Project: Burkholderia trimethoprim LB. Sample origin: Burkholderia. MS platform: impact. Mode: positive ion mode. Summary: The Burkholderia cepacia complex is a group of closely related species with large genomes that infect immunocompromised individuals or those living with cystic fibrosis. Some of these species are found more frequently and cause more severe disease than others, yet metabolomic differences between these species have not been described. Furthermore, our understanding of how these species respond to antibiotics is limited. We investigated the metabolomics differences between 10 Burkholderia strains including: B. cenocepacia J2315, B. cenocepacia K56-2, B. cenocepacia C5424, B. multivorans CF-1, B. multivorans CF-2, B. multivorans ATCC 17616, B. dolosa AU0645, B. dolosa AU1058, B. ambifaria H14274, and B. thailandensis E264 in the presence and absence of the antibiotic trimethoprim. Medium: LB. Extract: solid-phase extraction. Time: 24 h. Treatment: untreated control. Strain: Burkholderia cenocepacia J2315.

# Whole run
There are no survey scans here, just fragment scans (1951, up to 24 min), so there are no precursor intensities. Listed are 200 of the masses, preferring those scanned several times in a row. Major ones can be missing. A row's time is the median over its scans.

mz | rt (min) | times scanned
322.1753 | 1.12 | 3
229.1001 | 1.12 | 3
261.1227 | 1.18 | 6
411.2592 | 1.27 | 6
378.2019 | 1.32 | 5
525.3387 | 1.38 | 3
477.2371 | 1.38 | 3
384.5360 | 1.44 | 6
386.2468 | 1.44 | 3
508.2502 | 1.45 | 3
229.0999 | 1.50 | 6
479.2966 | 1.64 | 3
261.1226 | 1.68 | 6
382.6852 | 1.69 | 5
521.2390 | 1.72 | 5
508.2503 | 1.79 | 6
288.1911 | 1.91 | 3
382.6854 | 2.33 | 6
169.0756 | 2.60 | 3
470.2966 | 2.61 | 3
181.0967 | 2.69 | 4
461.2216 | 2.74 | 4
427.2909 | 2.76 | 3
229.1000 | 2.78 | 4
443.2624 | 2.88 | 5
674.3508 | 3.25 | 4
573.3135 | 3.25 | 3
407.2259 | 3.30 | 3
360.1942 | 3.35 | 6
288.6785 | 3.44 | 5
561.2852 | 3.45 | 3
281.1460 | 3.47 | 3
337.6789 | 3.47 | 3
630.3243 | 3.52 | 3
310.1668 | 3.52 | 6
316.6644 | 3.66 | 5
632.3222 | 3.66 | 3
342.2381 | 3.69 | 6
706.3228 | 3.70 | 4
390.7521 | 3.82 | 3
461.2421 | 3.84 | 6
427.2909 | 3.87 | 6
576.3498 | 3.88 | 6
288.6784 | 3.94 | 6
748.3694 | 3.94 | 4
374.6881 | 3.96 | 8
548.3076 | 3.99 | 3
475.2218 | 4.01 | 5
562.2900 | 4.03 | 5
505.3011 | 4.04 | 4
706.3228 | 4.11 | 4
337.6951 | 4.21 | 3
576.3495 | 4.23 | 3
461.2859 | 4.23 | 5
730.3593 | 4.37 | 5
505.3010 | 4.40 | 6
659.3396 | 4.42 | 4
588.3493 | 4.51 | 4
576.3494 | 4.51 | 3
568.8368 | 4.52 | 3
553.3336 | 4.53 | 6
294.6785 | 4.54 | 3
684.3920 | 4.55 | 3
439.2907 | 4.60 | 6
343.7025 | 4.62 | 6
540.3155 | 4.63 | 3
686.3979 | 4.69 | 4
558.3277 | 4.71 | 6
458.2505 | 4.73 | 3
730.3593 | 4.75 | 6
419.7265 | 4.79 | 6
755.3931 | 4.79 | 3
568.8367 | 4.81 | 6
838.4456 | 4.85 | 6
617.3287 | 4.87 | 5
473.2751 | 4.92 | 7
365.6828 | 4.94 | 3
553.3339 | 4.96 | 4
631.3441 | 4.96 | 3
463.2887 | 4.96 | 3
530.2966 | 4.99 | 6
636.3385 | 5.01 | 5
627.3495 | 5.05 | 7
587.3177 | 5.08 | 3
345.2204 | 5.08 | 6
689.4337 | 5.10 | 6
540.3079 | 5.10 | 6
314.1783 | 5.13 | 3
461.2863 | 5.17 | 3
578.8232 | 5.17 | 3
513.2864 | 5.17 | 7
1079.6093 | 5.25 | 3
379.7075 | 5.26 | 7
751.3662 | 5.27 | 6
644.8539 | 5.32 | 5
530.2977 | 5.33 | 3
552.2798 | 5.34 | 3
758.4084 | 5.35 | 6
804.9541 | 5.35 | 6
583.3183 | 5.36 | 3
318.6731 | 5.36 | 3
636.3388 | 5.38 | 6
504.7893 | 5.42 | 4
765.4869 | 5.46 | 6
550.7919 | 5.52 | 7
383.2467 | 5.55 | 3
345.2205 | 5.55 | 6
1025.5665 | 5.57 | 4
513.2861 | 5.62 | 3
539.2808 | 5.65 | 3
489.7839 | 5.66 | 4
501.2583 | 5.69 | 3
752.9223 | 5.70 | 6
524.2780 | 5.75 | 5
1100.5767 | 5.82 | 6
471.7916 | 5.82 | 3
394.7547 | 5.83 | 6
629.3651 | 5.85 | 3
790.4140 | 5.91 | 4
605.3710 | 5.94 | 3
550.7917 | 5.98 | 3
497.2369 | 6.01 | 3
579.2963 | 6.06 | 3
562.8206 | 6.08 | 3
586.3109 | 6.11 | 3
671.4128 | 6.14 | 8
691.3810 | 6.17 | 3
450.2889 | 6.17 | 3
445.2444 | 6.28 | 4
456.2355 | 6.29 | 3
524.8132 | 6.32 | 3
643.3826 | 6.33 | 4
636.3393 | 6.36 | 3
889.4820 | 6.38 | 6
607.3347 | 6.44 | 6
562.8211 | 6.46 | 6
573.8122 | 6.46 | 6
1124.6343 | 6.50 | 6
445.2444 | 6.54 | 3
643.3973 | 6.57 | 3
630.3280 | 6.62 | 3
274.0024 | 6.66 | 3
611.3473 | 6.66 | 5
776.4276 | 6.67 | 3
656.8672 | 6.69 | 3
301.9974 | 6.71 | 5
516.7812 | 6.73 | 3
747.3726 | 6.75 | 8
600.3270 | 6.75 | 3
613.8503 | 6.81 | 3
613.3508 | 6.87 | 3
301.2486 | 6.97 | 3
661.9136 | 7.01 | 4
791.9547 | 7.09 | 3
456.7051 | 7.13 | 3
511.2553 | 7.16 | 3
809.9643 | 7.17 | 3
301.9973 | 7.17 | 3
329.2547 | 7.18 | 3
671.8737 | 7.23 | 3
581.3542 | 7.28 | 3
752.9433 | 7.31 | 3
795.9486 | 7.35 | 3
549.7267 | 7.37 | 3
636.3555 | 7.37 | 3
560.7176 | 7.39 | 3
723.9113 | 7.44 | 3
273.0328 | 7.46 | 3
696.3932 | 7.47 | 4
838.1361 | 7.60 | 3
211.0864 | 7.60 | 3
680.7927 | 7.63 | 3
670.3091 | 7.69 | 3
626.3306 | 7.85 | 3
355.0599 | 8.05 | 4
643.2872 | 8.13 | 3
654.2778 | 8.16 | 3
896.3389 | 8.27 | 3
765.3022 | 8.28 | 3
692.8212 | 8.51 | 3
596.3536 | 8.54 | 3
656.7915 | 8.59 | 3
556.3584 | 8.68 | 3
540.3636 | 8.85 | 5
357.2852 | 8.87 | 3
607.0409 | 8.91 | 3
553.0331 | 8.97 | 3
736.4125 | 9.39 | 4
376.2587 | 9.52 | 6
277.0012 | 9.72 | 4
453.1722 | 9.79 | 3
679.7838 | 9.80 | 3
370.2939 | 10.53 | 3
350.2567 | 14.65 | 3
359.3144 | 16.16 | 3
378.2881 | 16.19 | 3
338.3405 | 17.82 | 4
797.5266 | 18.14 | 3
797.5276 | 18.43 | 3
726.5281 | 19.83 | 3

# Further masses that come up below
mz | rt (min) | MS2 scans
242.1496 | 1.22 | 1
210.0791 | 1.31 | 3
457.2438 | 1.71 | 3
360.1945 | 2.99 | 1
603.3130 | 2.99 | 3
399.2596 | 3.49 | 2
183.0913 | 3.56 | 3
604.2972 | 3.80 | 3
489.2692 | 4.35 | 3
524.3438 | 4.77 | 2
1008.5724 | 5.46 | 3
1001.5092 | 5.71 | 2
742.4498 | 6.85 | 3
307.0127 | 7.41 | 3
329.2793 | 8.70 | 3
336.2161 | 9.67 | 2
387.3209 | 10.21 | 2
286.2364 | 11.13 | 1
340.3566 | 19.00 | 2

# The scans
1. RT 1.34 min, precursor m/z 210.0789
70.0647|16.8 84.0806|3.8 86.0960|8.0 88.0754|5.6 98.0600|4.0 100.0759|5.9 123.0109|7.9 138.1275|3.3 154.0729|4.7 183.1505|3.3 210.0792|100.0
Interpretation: Best structure, with high confidence: 3[N-Morpholino]propane sulfonic acid, O=S(=O)(O)CCCN1CCOCC1 (C7H15NO4S, [M+H]+). Confidence 0.93.
Peak formulas, by exact mass:
- 70.0647 C4H8N+
- 84.0806 C5H10N+
- 86.0960 C5H12N+
- 88.0754 C4H10NO+ (*N1CCOCC1)
- 98.0600 C5H8NO+
- 100.0759 C5H10NO+ methylene-morpholinium
- 123.0109 C3H7O3S+ loss of C4H9NO
- 210.0792 precursor
Structure candidates for C7H15NO4S [M+H]+, most likely first:
- 3[N-Morpholino]propane sulfonic acid, O=S(=O)(O)CCCN1CCOCC1 93%
- something else 7%

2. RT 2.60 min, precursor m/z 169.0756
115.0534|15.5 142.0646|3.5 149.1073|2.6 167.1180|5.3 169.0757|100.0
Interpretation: Tentatively Norharman, c1ccc2c(c1)[nH]c1cnccc12 (C11H8N2, [M+H]+). Confidence 0.55. Likely class: Indoles and derivatives.
Peak formulas, by exact mass:
- 115.0534 C9H7+ loss of C2H2N2
- 142.0646 C10H8N+ loss of HCN
- 169.0757 precursor
Structure candidates for C11H8N2 [M+H]+, most likely first:
- Norharman, c1ccc2c(c1)[nH]c1cnccc12 55%
- 5-Carboline, c1ccc2c(c1)[nH]c1ccncc12 4%
- something else 41%

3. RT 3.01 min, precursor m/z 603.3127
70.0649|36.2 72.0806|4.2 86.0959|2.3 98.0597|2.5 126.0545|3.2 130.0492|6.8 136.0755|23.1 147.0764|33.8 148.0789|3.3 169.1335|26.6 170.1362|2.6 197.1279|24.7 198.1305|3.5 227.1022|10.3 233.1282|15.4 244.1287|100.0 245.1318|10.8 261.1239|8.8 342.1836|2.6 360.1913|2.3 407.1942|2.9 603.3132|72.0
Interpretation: Likely CC(C)C(N)C(=O)N1CCCC1C(=O)NC(Cc1ccc(O)cc1)C(=O)N1CCCC1C(=O)NC(CCC(N)=O)C(=O)O or a close isomer (C29H42N6O8, [M+H]+). Confidence 0.79. Likely class: Polypeptides.
Peak formulas, by exact mass:
- 70.0649 C4H8N+
- 72.0806 C4H10N+
- 130.0492 C5H8NO3+
- 136.0755 C8H10NO+
- 147.0764 C5H11N2O3+
- 169.1335 C9H17N2O+
- 197.1279 C10H17N2O2+
- 227.1022 C10H15N2O4+
- 233.1282 C13H17N2O2+
- 244.1287 C10H18N3O4+
- 261.1239 C14H17N2O3+
- 603.3132 precursor

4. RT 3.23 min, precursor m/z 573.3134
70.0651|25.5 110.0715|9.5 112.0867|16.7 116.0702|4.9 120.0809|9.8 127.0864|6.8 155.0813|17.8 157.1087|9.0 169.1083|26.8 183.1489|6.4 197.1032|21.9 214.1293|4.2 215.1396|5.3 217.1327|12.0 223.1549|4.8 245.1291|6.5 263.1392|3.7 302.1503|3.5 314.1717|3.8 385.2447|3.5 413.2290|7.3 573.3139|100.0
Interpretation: [M+H]+ of C27H40N8O6; a weak lead is NC(N)=NCCCC(N)C(=O)NCC(=O)N1CCCC1C(=O)NC(Cc1ccccc1)C(=O)N1CCCC1C(=O)O or something close to it. Confidence 0.52. Likely class: Polypeptides.
Peak formulas, by exact mass:
- 70.0651 C4H8N+
- 110.0715 C5H8N3+
- 112.0867 C5H10N3+
- 116.0702 C5H10NO2+
- 120.0809 C8H10N+
- 127.0864 C6H11N2O+
- 155.0813 C7H11N2O2+
- 157.1087 C6H13N4O+
- 169.1083 C7H13N4O+
- 197.1032 C8H13N4O2+
- 214.1293 C8H16N5O2+
- 217.1327 C13H17N2O+
- 223.1549 C11H19N4O+
- 263.1392 C14H19N2O3+
- 302.1503 C16H20N3O3+
- 413.2290 C21H29N6O3+
- 573.3139 precursor

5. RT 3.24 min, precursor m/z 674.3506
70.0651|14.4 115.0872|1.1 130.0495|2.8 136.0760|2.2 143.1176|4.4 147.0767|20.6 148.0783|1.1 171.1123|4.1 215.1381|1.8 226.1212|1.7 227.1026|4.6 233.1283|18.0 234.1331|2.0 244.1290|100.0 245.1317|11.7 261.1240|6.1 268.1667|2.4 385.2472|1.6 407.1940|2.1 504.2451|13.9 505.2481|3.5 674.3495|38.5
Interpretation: [M+H]+ of C32H47N7O9; a weak lead is CC(N)C(=O)NC(C(=O)N1CCCC1C(=O)NC(Cc1ccc(O)cc1)C(=O)N1CCCC1C(=O)NC(CCC(N)=O)C(=O)O)C(C)C or something close to it. Confidence 0.55. Likely class: Carboxylic acids and derivatives.
Peak formulas, by exact mass:
- 70.0651 C4H8N+
- 143.1176 C7H15N2O+
- 147.0767 C5H11N2O3+
- 171.1123 C8H15N2O2+
- 233.1283 C13H17N2O2+
- 244.1290 C10H18N3O4+
- 504.2451 C24H34N5O7+
- 674.3495 precursor

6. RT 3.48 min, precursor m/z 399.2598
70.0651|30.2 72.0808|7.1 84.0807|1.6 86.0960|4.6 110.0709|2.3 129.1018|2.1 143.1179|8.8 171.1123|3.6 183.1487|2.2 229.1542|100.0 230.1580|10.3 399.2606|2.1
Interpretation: [M+H]+ of C19H34N4O5; a weak lead is CCC(C)C(NC(=O)C1CCCN1C(=O)C(NC(=O)C(C)N)C(C)C)C(=O)O or something close to it. Confidence 0.52.
Peak formulas, by exact mass:
- 70.0651 C4H8N+
- 72.0808 C4H10N+
- 86.0960 C5H12N+
- 143.1179 C7H15N2O+
- 399.2606 precursor
Structure candidates for C19H34N4O5 [M+H]+, most likely first:
- CCC(C)C(NC(=O)C1CCCN1C(=O)C(NC(=O)C(C)N)C(C)C)C(=O)O 36%
- CC(C)CC(NC(=O)C1CCCN1C(=O)C(NC(=O)C(C)N)C(C)C)C(=O)O (in silico) 3%
- something else 61%

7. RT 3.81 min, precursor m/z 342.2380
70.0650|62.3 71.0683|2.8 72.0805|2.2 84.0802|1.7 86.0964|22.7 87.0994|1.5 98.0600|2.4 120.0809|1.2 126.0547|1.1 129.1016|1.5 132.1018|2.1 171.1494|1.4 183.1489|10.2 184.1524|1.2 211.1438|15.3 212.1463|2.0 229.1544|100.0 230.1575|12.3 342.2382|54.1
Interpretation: [M+H]+ of diprotin A (C17H31N3O4); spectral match. CCC(C)C(N)C(=O)N1CCCC1C(=O)NC(C(=O)O)C(C)CC A positional isomer or stereoisomer could give the same spectrum.
Peak formulas, by exact mass:
- 70.0650 C4H8N+
- 72.0805 C4H10N+
- 84.0802 C5H10N+
- 86.0964 C5H12N+
- 98.0600 C5H8NO+
- 126.0547 C6H8NO2+
- 129.1016 C6H13N2O+
- 132.1018 C6H14NO2+
- 211.1438 C11H19N2O2+
- 342.2382 precursor

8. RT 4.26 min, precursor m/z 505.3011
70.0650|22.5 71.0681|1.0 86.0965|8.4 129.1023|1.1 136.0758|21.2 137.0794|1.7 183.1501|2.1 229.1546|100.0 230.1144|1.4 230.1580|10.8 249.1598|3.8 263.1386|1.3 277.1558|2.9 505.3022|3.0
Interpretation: [M+H]+ of C26H40N4O6; a weak lead is CCC(C)C(NC(=O)C1CCCN1C(=O)C(NC(=O)C(N)Cc1ccc(O)cc1)C(C)CC)C(=O)O or something close to it. Confidence 0.53.
Peak formulas, by exact mass:
- 70.0650 C4H8N+
- 86.0965 C5H12N+
- 136.0758 C8H10NO+
- 505.3022 precursor

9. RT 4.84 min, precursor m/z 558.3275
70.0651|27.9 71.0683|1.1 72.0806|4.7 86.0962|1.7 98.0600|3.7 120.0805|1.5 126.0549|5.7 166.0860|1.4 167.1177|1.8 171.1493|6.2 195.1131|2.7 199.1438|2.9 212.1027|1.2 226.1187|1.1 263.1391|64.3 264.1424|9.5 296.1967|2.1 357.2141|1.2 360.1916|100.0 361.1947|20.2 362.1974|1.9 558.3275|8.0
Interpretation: Likely CC(C)C(N)C(=O)NC(C(=O)N1CCCC1C(=O)N1CCCC1C(=O)NC(Cc1ccccc1)C(=O)O)C(C)C or a close isomer (C29H43N5O6, [M+H]+). Confidence 0.79. Likely class: Polypeptides.
Peak formulas, by exact mass:
- 70.0651 C4H8N+
- 72.0806 C4H10N+
- 126.0549 C6H8NO2+
- 171.1493 C9H19N2O+
- 263.1391 C14H19N2O3+
- 360.1916 C19H26N3O4+
- 558.3275 precursor

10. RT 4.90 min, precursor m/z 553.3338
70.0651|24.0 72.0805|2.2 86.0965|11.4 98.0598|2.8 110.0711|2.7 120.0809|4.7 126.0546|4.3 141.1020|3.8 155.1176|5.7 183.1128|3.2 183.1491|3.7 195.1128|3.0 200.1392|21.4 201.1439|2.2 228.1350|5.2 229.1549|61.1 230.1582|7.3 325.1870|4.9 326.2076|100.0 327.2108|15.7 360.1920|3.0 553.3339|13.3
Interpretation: [M+H]+ of C26H44N6O7; a weak lead is CCC(C)C(NC(=O)C(N)CC(N)=O)C(=O)N1CCCC1C(=O)N1CCCC1C(=O)NC(CC(C)C)C(=O)O or something close to it. Confidence 0.53. Likely class: Polypeptides.
Peak formulas, by exact mass:
- 70.0651 C4H8N+
- 86.0965 C5H12N+
- 120.0809 C8H10N+
- 126.0546 C6H8NO2+
- 155.1176 C8H15N2O+
- 200.1392 C9H18N3O2+
- 325.1870 C15H25N4O4+
- 326.2076 C16H28N3O4+
- 553.3339 precursor

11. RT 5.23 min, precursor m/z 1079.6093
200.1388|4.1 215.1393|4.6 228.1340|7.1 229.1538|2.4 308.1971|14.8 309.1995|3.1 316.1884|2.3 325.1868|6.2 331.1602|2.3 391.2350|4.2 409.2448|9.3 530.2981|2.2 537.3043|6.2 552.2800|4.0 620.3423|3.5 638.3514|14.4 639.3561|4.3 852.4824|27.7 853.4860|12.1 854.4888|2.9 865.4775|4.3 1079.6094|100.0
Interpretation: [M+H]+ of C49H82N12O15; a weak lead is CCC(C)C(NC(=O)C(N)CC(N)=O)C(=O)N1CCCC1C(=O)N1CCCC1C(=O)NC(CC(C)C)C(=O)NC(C(=O)NC(CCC(N)=O)C(=O)NC(C(=O)N1CCCC1C(=O)NC(C(=O)O)C(C)C)C(C)O)C(C)O or something close to it. Confidence 0.51. Likely class: Polypeptides.
Peak formulas, by exact mass:
- 200.1388 C9H18N3O2+
- 215.1393 C10H19N2O3+
- 228.1340 C10H18N3O3+
- 308.1971 C16H26N3O3+
- 316.1884 C15H22N7O+
- 1079.6094 precursor
Structure candidates for C49H82N12O15 [M+H]+, most likely first:
- CCC(C)C(NC(=O)C(N)CC(N)=O)C(=O)N1CCCC1C(=O)N1CCCC1C(=O)NC(CC(C)C)C(=O)NC(C(=O)NC(CCC(N)=O)C(=O)NC(C(=O)N1CCCC1C(=O)NC(C(=O)O)C(C)C)C(C)O)C(C)O 23%
- something else 77%

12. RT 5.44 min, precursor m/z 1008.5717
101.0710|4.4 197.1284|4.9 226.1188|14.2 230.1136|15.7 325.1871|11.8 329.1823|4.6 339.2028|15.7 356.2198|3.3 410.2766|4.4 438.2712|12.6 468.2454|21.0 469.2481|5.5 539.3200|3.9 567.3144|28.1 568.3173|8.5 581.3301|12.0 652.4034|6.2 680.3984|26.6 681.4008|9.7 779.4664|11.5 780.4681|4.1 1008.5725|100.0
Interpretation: [M+H]+ of C46H77N11O14; a weak lead is CCC(C)C(NC(=O)C(CCC(=O)O)NC(=O)C(CC(C)C)NC(=O)C(CCC(N)=O)NC(=O)C1CCCN1C(=O)C(N)C(C)C)C(=O)NC(C(=O)N1CCCC1C(=O)NC(CC(N)=O)C(=O)O)C(C)C or something close to it. Confidence 0.51.
Peak formulas, by exact mass:
- 101.0710 C4H9N2O+
- 197.1284 C10H17N2O2+
- 226.1188 C10H16N3O3+
- 1008.5725 precursor
Structure candidates for C46H77N11O14 [M+H]+, most likely first:
- CCC(C)C(NC(=O)C(CCC(=O)O)NC(=O)C(CC(C)C)NC(=O)C(CCC(N)=O)NC(=O)C1CCCN1C(=O)C(N)C(C)C)C(=O)NC(C(=O)N1CCCC1C(=O)NC(CC(N)=O)C(=O)O)C(C)C 26%
- something else 74%

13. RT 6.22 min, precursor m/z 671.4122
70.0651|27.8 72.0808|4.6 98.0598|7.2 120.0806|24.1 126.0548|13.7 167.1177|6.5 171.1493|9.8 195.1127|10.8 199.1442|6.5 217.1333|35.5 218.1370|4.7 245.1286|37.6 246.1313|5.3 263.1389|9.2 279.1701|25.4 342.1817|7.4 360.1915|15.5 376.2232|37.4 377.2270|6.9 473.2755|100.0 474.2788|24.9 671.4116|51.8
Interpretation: [M+H]+ of C35H54N6O7; a weak lead is CC(C)CC(NC(=O)C(Cc1ccccc1)NC(=O)C1CCCN1C(=O)C1CCCN1C(=O)C(NC(=O)C(N)C(C)C)C(C)C)C(=O)O or something close to it. Confidence 0.57.
Peak formulas, by exact mass:
- 70.0651 C4H8N+
- 72.0808 C4H10N+
- 98.0598 C5H8NO+
- 120.0806 C8H10N+
- 126.0548 C6H8NO2+
- 167.1177 C9H15N2O+
- 171.1493 C9H19N2O+
- 195.1127 C10H15N2O2+
- 199.1442 C10H19N2O2+
- 217.1333 C13H17N2O+
- 245.1286 C14H17N2O2+
- 263.1389 C14H19N2O3+
- 279.1701 C15H23N2O3+
- 360.1915 C19H26N3O4+
- 376.2232 C20H30N3O4+
- 473.2755 C25H37N4O5+
- 671.4116 precursor

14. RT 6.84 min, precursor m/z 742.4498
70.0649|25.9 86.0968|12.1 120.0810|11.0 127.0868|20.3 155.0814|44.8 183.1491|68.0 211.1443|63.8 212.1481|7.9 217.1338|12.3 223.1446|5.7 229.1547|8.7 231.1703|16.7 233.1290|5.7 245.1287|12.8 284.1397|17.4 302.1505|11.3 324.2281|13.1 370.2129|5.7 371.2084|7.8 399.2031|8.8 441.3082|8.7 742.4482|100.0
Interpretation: [M+H]+ of C38H59N7O8; a weak lead is CCC(C)C(NC(=O)C(NC(=O)C1CCCN1C(=O)C(Cc1ccccc1)NC(=O)C1CCCN1C(=O)CN)C(C)CC)C(=O)NC(C(=O)O)C(C)C or something close to it. Confidence 0.52. Likely class: Polypeptides.
Peak formulas, by exact mass:
- 70.0649 C4H8N+
- 86.0968 C5H12N+
- 120.0810 C8H10N+
- 127.0868 C6H11N2O+
- 155.0814 C7H11N2O2+
- 211.1443 C11H19N2O2+
- 217.1338 C13H17N2O+
- 223.1446 C12H19N2O2+
- 231.1703 C11H23N2O3+
- 233.1290 C13H17N2O2+
- 245.1287 C14H17N2O2+
- 284.1397 C16H18N3O2+
- 324.2281 C17H30N3O3+
- 742.4482 precursor
Structure candidates for C38H59N7O8 [M+H]+, most likely first:
- CCC(C)C(NC(=O)C(NC(=O)C1CCCN1C(=O)C(Cc1ccccc1)NC(=O)C1CCCN1C(=O)CN)C(C)CC)C(=O)NC(C(=O)O)C(C)C 30%
- CCC(C)C(NC(=O)C1CCCN1C(=O)C(Cc1ccccc1)NC(=O)C1CCCN1C(=O)CN)C(=O)NC(CC(C)C)C(=O)NC(C(=O)O)C(C)C 12%
- something else 58%

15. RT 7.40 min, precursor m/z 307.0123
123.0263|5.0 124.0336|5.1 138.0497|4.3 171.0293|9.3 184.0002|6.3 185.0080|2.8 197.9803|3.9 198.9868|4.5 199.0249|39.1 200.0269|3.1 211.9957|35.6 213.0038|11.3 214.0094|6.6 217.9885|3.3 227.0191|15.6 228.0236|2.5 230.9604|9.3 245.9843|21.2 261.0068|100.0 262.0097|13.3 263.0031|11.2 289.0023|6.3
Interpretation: [M+H]+ of C11H14O4S3; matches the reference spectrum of CSc1c(O)c(SC)c(SC)c(O)c1CC(=O)O.
Peak formulas, by exact mass:
- 171.0293 C8H11S2+
- 199.0249 C9H11OS2+
- 211.9957 C9H8O2S2+•
- 213.0038 C9H9O2S2+ loss of C2H6O2S
- 227.0191 C10H11O2S2+ loss of CH4O2S
- 230.9604 C8H7O2S3+ loss of C3H8O2
- 261.0068 C10H13O2S3+ loss of CH2O2
- 289.0023 C11H13O3S3+ loss of H2O

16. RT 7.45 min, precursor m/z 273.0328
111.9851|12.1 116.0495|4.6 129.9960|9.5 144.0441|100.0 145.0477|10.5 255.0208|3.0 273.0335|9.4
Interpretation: [M+H]+ of C13H8N2O3S, probably Indolokine A5, O=C(O)c1csc(C(=O)c2c[nH]c3ccccc23)n1. Confidence 0.74. Likely class: Indoles and derivatives.
Peak formulas, by exact mass:
- 111.9851 C4H2NOS+
- 116.0495 C8H6N+ (*c1c[nH]c2ccccc12)
- 129.9960 C4H4NO2S+ (*c1nc(C(=O)O)cs1)
- 144.0441 C9H6NO+ (*C(=O)c1c[nH]c2ccccc12)
- 273.0335 precursor
Structure candidates for C13H8N2O3S [M+H]+, most likely first:
- Indolokine A5, O=C(O)c1csc(C(=O)c2c[nH]c3ccccc23)n1 74%
- 1H-indole-3-carbonyl 1,3-thiazole-4-carboxylate, O=C(OC(=O)c1c[nH]c2ccccc12)c1cscn1 3%
- something else 23%

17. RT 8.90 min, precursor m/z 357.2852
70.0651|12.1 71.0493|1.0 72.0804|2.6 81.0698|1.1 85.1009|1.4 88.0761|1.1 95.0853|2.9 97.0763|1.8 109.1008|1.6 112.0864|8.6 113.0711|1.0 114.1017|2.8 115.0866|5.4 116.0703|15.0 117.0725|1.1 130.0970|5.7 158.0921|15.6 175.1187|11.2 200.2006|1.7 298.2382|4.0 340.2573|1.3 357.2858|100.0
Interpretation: [M+H]+, C18H36N4O3, CCCCCCCCCCCC(=O)NC(CCCN=C(N)N)C(=O)O, Arg-C12:0 [level 2] Chain, branch and double-bond positions are not determined.
Peak formulas, by exact mass:
- 70.0651 C4H8N+
- 71.0493 C4H7O+
- 72.0804 C4H10N+
- 81.0698 C6H9+
- 85.1009 C6H13+
- 88.0761 C4H10NO+
- 95.0853 C7H11+
- 97.0763 C5H9N2+
- 109.1008 C8H13+
- 112.0864 C5H10N3+
- 113.0711 C5H9N2O+
- 114.1017 C5H12N3+
- 115.0866 C5H11N2O+
- 116.0703 C5H10NO2+
- 130.0970 C5H12N3O+
- 158.0921 C6H12N3O2+
- 175.1187 C6H15N4O2+
- 200.2006 C12H26NO+
- 298.2382 C17H32NO3+ loss of CH5N3
- 357.2858 precursor

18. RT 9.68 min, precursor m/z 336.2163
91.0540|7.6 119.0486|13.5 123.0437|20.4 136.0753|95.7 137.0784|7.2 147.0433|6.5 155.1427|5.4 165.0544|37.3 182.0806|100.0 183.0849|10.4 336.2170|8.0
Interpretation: C10:0 N-Acyl Tyrosine, C19H29NO4, [M+H]+, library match (level 2). SMILES CCCCCCCCCC(=O)NC(Cc1ccc(O)cc1)C(=O)O.
Peak formulas, by exact mass:
- 91.0540 C7H7+ benzyl/tropylium
- 119.0486 C8H7O+
- 123.0437 C7H7O2+
- 136.0753 C8H10NO+ tyrosine immonium
- 147.0433 C9H7O2+
- 155.1427 C10H19O+ (*C(=O)CCCCCCCCC)
- 165.0544 C9H9O3+ (*C(Cc1ccc(O)cc1)C(=O)O)
- 182.0806 C9H12NO3+ (*NC(Cc1ccc(O)cc1)C(=O)O)
- 336.2170 precursor

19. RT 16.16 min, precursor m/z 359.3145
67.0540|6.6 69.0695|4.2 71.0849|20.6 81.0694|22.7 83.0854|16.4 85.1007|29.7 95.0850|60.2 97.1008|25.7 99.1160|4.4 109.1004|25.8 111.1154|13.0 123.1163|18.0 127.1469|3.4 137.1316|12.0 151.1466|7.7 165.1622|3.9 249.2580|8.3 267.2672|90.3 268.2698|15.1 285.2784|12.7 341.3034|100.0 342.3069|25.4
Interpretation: Level 3: C21H42O4 | [M+H]+ | MG 18:0 or isomer.
Peak formulas, by exact mass:
- 67.0540 C5H7+
- 69.0695 C5H9+
- 71.0849 C5H11+
- 81.0694 C6H9+
- 83.0854 C6H11+
- 85.1007 C6H13+
- 95.0850 C7H11+
- 97.1008 C7H13+
- 99.1160 C7H15+
- 109.1004 C8H13+
- 123.1163 C9H15+
- 137.1316 C10H17+
- 249.2580 C18H33+
- 267.2672 C18H35O+ loss of C3H8O3
- 285.2784 C18H37O2+ loss of C3H6O2
- 341.3034 C21H41O3+ loss of H2O

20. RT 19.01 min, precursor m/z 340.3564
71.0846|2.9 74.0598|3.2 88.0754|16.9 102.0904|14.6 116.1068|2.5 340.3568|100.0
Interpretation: [M+H]+ of C22H45NO; a weak lead is Docosanamide, CCCCCCCCCCCCCCCCCCCCCC(N)=O or something close to it. Confidence 0.69. Likely class: Fatty Acyls.
Peak formulas, by exact mass:
- 71.0846 C5H11+
- 74.0598 C3H8NO+
- 88.0754 C4H10NO+
- 102.0904 C5H12NO+
- 116.1068 C6H14NO+
- 340.3568 precursor

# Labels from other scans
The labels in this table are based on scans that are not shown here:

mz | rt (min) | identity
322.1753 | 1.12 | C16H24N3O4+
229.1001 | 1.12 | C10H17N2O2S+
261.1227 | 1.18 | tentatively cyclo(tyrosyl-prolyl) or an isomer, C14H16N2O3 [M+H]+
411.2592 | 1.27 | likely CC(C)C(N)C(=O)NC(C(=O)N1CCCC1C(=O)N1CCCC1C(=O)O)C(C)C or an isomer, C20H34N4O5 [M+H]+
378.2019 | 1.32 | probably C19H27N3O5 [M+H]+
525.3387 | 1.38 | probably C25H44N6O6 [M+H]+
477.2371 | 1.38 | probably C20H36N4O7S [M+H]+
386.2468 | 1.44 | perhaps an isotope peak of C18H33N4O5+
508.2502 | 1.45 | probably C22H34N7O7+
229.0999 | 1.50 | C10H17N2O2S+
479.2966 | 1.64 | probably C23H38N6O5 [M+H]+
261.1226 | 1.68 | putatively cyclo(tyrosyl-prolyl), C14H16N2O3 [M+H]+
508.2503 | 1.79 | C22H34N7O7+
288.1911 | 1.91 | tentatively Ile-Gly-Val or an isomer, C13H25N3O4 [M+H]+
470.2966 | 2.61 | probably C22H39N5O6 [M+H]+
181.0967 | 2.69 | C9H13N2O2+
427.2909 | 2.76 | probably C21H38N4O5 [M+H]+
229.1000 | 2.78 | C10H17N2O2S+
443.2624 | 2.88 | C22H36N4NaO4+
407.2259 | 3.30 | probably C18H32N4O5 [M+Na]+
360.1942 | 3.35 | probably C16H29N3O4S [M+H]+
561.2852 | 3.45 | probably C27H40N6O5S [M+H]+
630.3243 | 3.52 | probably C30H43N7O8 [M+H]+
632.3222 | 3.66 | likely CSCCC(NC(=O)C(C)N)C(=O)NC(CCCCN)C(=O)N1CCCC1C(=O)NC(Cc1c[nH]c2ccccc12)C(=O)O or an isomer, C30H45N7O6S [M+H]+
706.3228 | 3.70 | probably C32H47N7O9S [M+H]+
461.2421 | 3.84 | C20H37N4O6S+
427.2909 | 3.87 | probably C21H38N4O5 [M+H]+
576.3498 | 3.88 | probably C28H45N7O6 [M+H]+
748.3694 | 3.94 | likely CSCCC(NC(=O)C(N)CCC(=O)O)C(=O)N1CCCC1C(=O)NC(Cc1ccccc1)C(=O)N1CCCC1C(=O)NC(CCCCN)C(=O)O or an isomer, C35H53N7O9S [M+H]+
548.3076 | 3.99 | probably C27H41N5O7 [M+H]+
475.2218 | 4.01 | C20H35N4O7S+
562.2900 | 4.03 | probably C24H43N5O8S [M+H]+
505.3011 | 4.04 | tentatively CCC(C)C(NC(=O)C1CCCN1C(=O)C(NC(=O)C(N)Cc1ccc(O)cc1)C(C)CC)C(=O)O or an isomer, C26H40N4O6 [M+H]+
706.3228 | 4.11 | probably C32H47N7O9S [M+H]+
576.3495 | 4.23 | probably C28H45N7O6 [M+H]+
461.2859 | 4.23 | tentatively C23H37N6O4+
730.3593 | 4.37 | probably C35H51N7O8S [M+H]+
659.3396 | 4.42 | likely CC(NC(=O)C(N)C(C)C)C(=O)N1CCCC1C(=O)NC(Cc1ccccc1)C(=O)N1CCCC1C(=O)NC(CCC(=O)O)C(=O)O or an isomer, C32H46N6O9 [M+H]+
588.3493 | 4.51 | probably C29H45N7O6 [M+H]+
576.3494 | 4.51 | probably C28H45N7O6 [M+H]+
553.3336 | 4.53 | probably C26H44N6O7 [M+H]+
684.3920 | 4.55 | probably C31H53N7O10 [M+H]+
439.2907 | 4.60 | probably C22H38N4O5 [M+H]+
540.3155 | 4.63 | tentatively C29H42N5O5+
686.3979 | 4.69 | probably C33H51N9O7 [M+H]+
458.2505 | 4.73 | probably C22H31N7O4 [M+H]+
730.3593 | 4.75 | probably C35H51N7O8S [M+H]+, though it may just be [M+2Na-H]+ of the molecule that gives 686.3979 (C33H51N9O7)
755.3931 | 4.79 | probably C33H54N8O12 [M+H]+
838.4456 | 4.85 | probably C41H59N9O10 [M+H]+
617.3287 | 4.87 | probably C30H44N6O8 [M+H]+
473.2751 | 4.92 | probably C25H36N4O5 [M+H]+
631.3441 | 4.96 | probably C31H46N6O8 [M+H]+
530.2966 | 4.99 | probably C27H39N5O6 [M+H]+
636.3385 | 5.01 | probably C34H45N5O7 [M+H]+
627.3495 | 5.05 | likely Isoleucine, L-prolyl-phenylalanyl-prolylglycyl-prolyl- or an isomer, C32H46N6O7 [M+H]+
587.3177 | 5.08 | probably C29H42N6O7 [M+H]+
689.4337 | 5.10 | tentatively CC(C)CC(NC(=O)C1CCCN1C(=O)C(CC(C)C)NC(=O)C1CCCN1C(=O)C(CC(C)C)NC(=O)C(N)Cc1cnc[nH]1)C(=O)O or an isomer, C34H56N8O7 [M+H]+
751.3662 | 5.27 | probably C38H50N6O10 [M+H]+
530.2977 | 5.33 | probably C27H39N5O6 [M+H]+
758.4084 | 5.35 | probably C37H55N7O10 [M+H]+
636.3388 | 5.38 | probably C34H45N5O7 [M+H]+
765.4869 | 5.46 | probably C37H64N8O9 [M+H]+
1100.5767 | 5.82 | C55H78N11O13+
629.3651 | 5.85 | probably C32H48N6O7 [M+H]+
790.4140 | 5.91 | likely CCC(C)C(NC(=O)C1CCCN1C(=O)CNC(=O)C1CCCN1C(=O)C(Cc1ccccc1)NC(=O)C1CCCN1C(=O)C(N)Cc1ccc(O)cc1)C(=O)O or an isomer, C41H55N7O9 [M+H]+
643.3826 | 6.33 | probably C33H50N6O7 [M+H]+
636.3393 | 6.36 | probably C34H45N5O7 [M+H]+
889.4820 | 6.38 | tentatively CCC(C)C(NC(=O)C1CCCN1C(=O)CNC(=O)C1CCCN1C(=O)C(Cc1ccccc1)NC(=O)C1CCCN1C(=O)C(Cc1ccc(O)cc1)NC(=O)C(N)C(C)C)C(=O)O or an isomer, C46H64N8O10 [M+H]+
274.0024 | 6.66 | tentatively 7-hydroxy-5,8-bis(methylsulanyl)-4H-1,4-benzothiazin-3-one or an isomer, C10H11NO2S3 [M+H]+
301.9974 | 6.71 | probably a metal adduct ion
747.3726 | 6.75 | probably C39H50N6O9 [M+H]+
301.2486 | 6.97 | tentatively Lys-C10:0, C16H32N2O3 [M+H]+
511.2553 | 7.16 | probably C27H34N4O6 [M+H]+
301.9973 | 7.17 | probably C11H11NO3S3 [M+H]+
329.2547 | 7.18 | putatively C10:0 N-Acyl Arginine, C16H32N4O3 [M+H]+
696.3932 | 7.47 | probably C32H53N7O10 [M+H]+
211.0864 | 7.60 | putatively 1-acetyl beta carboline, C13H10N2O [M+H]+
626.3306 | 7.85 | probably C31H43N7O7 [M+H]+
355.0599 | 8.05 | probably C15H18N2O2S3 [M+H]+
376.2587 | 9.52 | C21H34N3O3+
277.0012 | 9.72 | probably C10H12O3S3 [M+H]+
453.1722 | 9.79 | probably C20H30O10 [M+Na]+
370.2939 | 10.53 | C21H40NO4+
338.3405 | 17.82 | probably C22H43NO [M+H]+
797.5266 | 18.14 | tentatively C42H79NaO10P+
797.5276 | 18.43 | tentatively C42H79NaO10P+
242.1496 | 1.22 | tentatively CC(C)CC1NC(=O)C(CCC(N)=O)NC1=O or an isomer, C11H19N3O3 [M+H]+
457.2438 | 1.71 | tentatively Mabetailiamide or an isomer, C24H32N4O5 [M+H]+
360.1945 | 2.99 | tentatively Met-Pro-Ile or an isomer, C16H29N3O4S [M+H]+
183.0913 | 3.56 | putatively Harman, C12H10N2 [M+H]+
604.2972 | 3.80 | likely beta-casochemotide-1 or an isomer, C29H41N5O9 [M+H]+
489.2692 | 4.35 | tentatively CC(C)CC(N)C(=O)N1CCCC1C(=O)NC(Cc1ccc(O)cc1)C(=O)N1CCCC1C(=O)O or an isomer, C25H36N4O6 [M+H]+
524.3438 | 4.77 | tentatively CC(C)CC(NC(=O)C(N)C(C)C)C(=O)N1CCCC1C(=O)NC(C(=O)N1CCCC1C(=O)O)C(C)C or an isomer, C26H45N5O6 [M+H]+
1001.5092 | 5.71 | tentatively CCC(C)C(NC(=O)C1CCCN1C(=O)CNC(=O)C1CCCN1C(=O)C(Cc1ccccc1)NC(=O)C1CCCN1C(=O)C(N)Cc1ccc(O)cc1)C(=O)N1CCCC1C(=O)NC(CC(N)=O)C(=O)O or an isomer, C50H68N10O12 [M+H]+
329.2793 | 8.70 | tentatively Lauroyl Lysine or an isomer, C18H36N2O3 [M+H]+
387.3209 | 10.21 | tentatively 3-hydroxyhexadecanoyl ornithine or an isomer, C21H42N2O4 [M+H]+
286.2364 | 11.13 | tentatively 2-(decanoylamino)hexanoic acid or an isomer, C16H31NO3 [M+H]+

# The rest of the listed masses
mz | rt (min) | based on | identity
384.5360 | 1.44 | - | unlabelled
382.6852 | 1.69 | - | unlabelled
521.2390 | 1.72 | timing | probably [2M+H]+ of the molecule that gives 261.1226 (putatively cyclo(tyrosyl-prolyl))
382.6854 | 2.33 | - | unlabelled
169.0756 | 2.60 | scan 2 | tentatively Norharman, C11H8N2 [M+H]+
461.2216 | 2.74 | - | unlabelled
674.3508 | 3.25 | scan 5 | tentatively CC(N)C(=O)NC(C(=O)N1CCCC1C(=O)NC(Cc1ccc(O)cc1)C(=O)N1CCCC1C(=O)NC(CCC(N)=O)C(=O)O)C(C)C or an isomer, C32H47N7O9 [M+H]+
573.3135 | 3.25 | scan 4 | tentatively NC(N)=NCCCC(N)C(=O)NCC(=O)N1CCCC1C(=O)NC(Cc1ccccc1)C(=O)N1CCCC1C(=O)O or an isomer, C27H40N8O6 [M+H]+
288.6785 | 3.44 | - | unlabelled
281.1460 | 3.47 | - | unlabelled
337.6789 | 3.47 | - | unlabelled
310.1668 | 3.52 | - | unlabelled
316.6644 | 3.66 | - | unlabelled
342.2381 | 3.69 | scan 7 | putatively diprotin A or an isomer, C17H31N3O4 [M+H]+
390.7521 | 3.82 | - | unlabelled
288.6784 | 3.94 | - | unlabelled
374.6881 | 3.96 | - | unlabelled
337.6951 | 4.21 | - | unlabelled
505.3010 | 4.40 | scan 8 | tentatively CCC(C)C(NC(=O)C1CCCN1C(=O)C(NC(=O)C(N)Cc1ccc(O)cc1)C(C)CC)C(=O)O or an isomer, C26H40N4O6 [M+H]+
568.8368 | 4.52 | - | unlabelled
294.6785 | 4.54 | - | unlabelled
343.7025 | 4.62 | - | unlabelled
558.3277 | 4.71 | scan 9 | likely CC(C)C(N)C(=O)NC(C(=O)N1CCCC1C(=O)N1CCCC1C(=O)NC(Cc1ccccc1)C(=O)O)C(C)C or an isomer, C29H43N5O6 [M+H]+
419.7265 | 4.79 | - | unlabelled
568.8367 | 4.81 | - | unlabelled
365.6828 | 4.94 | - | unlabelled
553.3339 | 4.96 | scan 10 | tentatively CCC(C)C(NC(=O)C(N)CC(N)=O)C(=O)N1CCCC1C(=O)N1CCCC1C(=O)NC(CC(C)C)C(=O)O or an isomer, C26H44N6O7 [M+H]+
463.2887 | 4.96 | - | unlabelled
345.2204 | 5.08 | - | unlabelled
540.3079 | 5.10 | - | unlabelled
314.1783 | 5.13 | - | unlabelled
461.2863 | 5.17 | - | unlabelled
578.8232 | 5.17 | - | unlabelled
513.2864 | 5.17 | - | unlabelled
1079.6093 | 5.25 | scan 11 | tentatively CCC(C)C(NC(=O)C(N)CC(N)=O)C(=O)N1CCCC1C(=O)N1CCCC1C(=O)NC(CC(C)C)C(=O)NC(C(=O)NC(CCC(N)=O)C(=O)NC(C(=O)N1CCCC1C(=O)NC(C(=O)O)C(C)C)C(C)O)C(C)O or an isomer, C49H82N12O15 [M+H]+
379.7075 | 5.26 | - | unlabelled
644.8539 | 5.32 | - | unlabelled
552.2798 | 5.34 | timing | probably [M+Na]+ of the molecule that gives 530.2977 (C27H39N5O6)
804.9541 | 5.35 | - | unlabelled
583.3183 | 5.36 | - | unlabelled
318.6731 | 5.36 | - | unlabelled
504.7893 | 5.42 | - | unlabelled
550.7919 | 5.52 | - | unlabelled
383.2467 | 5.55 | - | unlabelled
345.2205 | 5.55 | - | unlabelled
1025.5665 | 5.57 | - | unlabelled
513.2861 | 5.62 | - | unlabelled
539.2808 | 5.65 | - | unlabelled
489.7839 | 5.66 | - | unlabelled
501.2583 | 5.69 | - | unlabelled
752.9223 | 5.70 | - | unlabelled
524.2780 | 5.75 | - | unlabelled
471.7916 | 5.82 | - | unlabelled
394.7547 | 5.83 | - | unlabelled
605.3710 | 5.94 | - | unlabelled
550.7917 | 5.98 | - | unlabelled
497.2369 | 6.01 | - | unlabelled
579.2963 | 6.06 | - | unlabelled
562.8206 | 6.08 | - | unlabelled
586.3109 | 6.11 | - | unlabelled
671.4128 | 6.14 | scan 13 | tentatively CC(C)CC(NC(=O)C(Cc1ccccc1)NC(=O)C1CCCN1C(=O)C1CCCN1C(=O)C(NC(=O)C(N)C(C)C)C(C)C)C(=O)O or an isomer, C35H54N6O7 [M+H]+
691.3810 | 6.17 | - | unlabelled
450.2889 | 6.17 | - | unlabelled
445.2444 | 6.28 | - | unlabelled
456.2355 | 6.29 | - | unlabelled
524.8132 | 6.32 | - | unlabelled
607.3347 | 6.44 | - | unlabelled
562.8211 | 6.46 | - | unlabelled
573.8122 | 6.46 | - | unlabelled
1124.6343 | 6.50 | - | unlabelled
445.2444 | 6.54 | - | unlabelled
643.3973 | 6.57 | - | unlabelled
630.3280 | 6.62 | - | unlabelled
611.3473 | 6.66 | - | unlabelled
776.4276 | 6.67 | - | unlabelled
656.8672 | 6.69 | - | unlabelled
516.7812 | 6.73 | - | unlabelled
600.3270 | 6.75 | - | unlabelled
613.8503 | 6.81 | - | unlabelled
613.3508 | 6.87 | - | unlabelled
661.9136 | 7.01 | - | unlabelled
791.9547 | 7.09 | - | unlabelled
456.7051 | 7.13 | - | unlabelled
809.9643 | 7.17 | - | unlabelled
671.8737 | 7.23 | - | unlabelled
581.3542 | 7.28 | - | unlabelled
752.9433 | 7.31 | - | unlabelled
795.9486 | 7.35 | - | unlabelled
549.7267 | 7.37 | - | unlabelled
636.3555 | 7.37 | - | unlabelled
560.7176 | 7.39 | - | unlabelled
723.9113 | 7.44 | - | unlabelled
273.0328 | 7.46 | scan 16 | likely Indolokine A5, C13H8N2O3S [M+H]+
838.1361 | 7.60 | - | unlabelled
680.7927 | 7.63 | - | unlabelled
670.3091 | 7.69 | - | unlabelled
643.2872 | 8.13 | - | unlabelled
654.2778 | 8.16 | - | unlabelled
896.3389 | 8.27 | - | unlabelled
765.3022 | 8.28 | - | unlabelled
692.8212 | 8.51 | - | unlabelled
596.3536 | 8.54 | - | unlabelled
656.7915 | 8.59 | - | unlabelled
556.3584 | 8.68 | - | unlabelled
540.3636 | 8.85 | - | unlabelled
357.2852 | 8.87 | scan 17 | putatively Arg-C12:0 or an isomer, C18H36N4O3 [M+H]+
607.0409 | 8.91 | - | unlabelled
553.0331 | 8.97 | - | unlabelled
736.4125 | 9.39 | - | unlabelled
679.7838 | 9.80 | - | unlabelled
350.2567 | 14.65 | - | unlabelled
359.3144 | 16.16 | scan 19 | tentatively MG 18:0 or an isomer, C21H42O4 [M+H]+
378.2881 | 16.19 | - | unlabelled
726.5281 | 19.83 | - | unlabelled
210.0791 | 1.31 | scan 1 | 3[N-Morpholino]propane sulfonic acid, C7H15NO4S [M+H]+, usually a lab contaminant
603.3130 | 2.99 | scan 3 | likely CC(C)C(N)C(=O)N1CCCC1C(=O)NC(Cc1ccc(O)cc1)C(=O)N1CCCC1C(=O)NC(CCC(N)=O)C(=O)O or an isomer, C29H42N6O8 [M+H]+
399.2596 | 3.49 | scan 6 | tentatively CCC(C)C(NC(=O)C1CCCN1C(=O)C(NC(=O)C(C)N)C(C)C)C(=O)O or an isomer, C19H34N4O5 [M+H]+
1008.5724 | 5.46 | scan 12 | tentatively CCC(C)C(NC(=O)C(CCC(=O)O)NC(=O)C(CC(C)C)NC(=O)C(CCC(N)=O)NC(=O)C1CCCN1C(=O)C(N)C(C)C)C(=O)NC(C(=O)N1CCCC1C(=O)NC(CC(N)=O)C(=O)O)C(C)C or an isomer, C46H77N11O14 [M+H]+
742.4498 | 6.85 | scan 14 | tentatively CCC(C)C(NC(=O)C(NC(=O)C1CCCN1C(=O)C(Cc1ccccc1)NC(=O)C1CCCN1C(=O)CN)C(C)CC)C(=O)NC(C(=O)O)C(C)C or an isomer, C38H59N7O8 [M+H]+
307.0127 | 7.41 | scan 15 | putatively CSc1c(O)c(SC)c(SC)c(O)c1CC(=O)O, C11H14O4S3 [M+H]+
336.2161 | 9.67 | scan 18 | putatively C10:0 N-Acyl Tyrosine, C19H29NO4 [M+H]+
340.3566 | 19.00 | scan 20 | tentatively Docosanamide or an isomer, C22H45NO [M+H]+, usually a lab contaminant

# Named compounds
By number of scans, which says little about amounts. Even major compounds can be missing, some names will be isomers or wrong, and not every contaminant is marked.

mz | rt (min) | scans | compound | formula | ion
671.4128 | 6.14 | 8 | tentatively CC(C)CC(NC(=O)C(Cc1ccccc1)NC(=O)C1CCCN1C(=O)C1CCCN1C(=O)C(NC(=O)C(N)C(C)C)C(C)C)C(=O)O or an isomer | C35H54N6O7 | [M+H]+
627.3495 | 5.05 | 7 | likely Isoleucine, L-prolyl-phenylalanyl-prolylglycyl-prolyl- or an isomer | C32H46N6O7 | [M+H]+
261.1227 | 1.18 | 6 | tentatively cyclo(tyrosyl-prolyl) or an isomer | C14H16N2O3 | [M+H]+
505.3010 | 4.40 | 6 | tentatively CCC(C)C(NC(=O)C1CCCN1C(=O)C(NC(=O)C(N)Cc1ccc(O)cc1)C(C)CC)C(=O)O or an isomer | C26H40N4O6 | [M+H]+
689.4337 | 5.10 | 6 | tentatively CC(C)CC(NC(=O)C1CCCN1C(=O)C(CC(C)C)NC(=O)C1CCCN1C(=O)C(CC(C)C)NC(=O)C(N)Cc1cnc[nH]1)C(=O)O or an isomer | C34H56N8O7 | [M+H]+
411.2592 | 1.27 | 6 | likely CC(C)C(N)C(=O)NC(C(=O)N1CCCC1C(=O)N1CCCC1C(=O)O)C(C)C or an isomer | C20H34N4O5 | [M+H]+
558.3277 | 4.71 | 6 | likely CC(C)C(N)C(=O)NC(C(=O)N1CCCC1C(=O)N1CCCC1C(=O)NC(Cc1ccccc1)C(=O)O)C(C)C or an isomer | C29H43N5O6 | [M+H]+
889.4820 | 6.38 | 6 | tentatively CCC(C)C(NC(=O)C1CCCN1C(=O)CNC(=O)C1CCCN1C(=O)C(Cc1ccccc1)NC(=O)C1CCCN1C(=O)C(Cc1ccc(O)cc1)NC(=O)C(N)C(C)C)C(=O)O or an isomer | C46H64N8O10 | [M+H]+
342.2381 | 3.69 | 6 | putatively diprotin A or an isomer | C17H31N3O4 | [M+H]+
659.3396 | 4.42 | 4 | likely CC(NC(=O)C(N)C(C)C)C(=O)N1CCCC1C(=O)NC(Cc1ccccc1)C(=O)N1CCCC1C(=O)NC(CCC(=O)O)C(=O)O or an isomer | C32H46N6O9 | [M+H]+
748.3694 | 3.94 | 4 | likely CSCCC(NC(=O)C(N)CCC(=O)O)C(=O)N1CCCC1C(=O)NC(Cc1ccccc1)C(=O)N1CCCC1C(=O)NC(CCCCN)C(=O)O or an isomer | C35H53N7O9S | [M+H]+
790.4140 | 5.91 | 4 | likely CCC(C)C(NC(=O)C1CCCN1C(=O)CNC(=O)C1CCCN1C(=O)C(Cc1ccccc1)NC(=O)C1CCCN1C(=O)C(N)Cc1ccc(O)cc1)C(=O)O or an isomer | C41H55N7O9 | [M+H]+
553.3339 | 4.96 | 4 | tentatively CCC(C)C(NC(=O)C(N)CC(N)=O)C(=O)N1CCCC1C(=O)N1CCCC1C(=O)NC(CC(C)C)C(=O)O or an isomer | C26H44N6O7 | [M+H]+
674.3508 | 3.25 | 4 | tentatively CC(N)C(=O)NC(C(=O)N1CCCC1C(=O)NC(Cc1ccc(O)cc1)C(=O)N1CCCC1C(=O)NC(CCC(N)=O)C(=O)O)C(C)C or an isomer | C32H47N7O9 | [M+H]+
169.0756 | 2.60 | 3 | tentatively Norharman | C11H8N2 | [M+H]+
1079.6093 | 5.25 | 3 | tentatively CCC(C)C(NC(=O)C(N)CC(N)=O)C(=O)N1CCCC1C(=O)N1CCCC1C(=O)NC(CC(C)C)C(=O)NC(C(=O)NC(CCC(N)=O)C(=O)NC(C(=O)N1CCCC1C(=O)NC(C(=O)O)C(C)C)C(C)O)C(C)O or an isomer | C49H82N12O15 | [M+H]+
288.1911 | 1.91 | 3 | tentatively Ile-Gly-Val or an isomer | C13H25N3O4 | [M+H]+
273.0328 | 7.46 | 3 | likely Indolokine A5 | C13H8N2O3S | [M+H]+
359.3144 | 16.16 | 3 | tentatively MG 18:0 or an isomer | C21H42O4 | [M+H]+
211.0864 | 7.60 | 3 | putatively 1-acetyl beta carboline | C13H10N2O | [M+H]+
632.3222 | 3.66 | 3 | likely CSCCC(NC(=O)C(C)N)C(=O)NC(CCCCN)C(=O)N1CCCC1C(=O)NC(Cc1c[nH]c2ccccc12)C(=O)O or an isomer | C30H45N7O6S | [M+H]+
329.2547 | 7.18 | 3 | putatively C10:0 N-Acyl Arginine | C16H32N4O3 | [M+H]+
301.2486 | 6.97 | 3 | tentatively Lys-C10:0 | C16H32N2O3 | [M+H]+
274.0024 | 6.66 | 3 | tentatively 7-hydroxy-5,8-bis(methylsulanyl)-4H-1,4-benzothiazin-3-one or an isomer | C10H11NO2S3 | [M+H]+
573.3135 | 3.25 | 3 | tentatively NC(N)=NCCCC(N)C(=O)NCC(=O)N1CCCC1C(=O)NC(Cc1ccccc1)C(=O)N1CCCC1C(=O)O or an isomer | C27H40N8O6 | [M+H]+
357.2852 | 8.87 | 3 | putatively Arg-C12:0 or an isomer | C18H36N4O3 | [M+H]+
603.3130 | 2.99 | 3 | likely CC(C)C(N)C(=O)N1CCCC1C(=O)NC(Cc1ccc(O)cc1)C(=O)N1CCCC1C(=O)NC(CCC(N)=O)C(=O)O or an isomer | C29H42N6O8 | [M+H]+
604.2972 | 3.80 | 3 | likely beta-casochemotide-1 or an isomer | C29H41N5O9 | [M+H]+
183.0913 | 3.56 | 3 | putatively Harman | C12H10N2 | [M+H]+
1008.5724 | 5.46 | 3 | tentatively CCC(C)C(NC(=O)C(CCC(=O)O)NC(=O)C(CC(C)C)NC(=O)C(CCC(N)=O)NC(=O)C1CCCN1C(=O)C(N)C(C)C)C(=O)NC(C(=O)N1CCCC1C(=O)NC(CC(N)=O)C(=O)O)C(C)C or an isomer | C46H77N11O14 | [M+H]+
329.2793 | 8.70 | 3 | tentatively Lauroyl Lysine or an isomer | C18H36N2O3 | [M+H]+
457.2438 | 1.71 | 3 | tentatively Mabetailiamide or an isomer | C24H32N4O5 | [M+H]+
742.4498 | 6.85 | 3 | tentatively CCC(C)C(NC(=O)C(NC(=O)C1CCCN1C(=O)C(Cc1ccccc1)NC(=O)C1CCCN1C(=O)CN)C(C)CC)C(=O)NC(C(=O)O)C(C)C or an isomer | C38H59N7O8 | [M+H]+
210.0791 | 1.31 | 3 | 3[N-Morpholino]propane sulfonic acid, usually a lab contaminant | C7H15NO4S | [M+H]+
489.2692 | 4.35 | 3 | tentatively CC(C)CC(N)C(=O)N1CCCC1C(=O)NC(Cc1ccc(O)cc1)C(=O)N1CCCC1C(=O)O or an isomer | C25H36N4O6 | [M+H]+
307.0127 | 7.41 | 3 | putatively CSc1c(O)c(SC)c(SC)c(O)c1CC(=O)O | C11H14O4S3 | [M+H]+
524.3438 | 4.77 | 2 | tentatively CC(C)CC(NC(=O)C(N)C(C)C)C(=O)N1CCCC1C(=O)NC(C(=O)N1CCCC1C(=O)O)C(C)C or an isomer | C26H45N5O6 | [M+H]+
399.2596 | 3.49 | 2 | tentatively CCC(C)C(NC(=O)C1CCCN1C(=O)C(NC(=O)C(C)N)C(C)C)C(=O)O or an isomer | C19H34N4O5 | [M+H]+
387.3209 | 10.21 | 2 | tentatively 3-hydroxyhexadecanoyl ornithine or an isomer | C21H42N2O4 | [M+H]+
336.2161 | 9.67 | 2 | putatively C10:0 N-Acyl Tyrosine | C19H29NO4 | [M+H]+
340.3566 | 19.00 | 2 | tentatively Docosanamide or an isomer, usually a lab contaminant | C22H45NO | [M+H]+
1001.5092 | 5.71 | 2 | tentatively CCC(C)C(NC(=O)C1CCCN1C(=O)CNC(=O)C1CCCN1C(=O)C(Cc1ccccc1)NC(=O)C1CCCN1C(=O)C(N)Cc1ccc(O)cc1)C(=O)N1CCCC1C(=O)NC(CC(N)=O)C(=O)O or an isomer | C50H68N10O12 | [M+H]+
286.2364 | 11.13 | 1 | tentatively 2-(decanoylamino)hexanoic acid or an isomer | C16H31NO3 | [M+H]+
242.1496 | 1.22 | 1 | tentatively CC(C)CC1NC(=O)C(CCC(N)=O)NC1=O or an isomer | C11H19N3O3 | [M+H]+
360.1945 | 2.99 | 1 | tentatively Met-Pro-Ile or an isomer | C16H29N3O4S | [M+H]+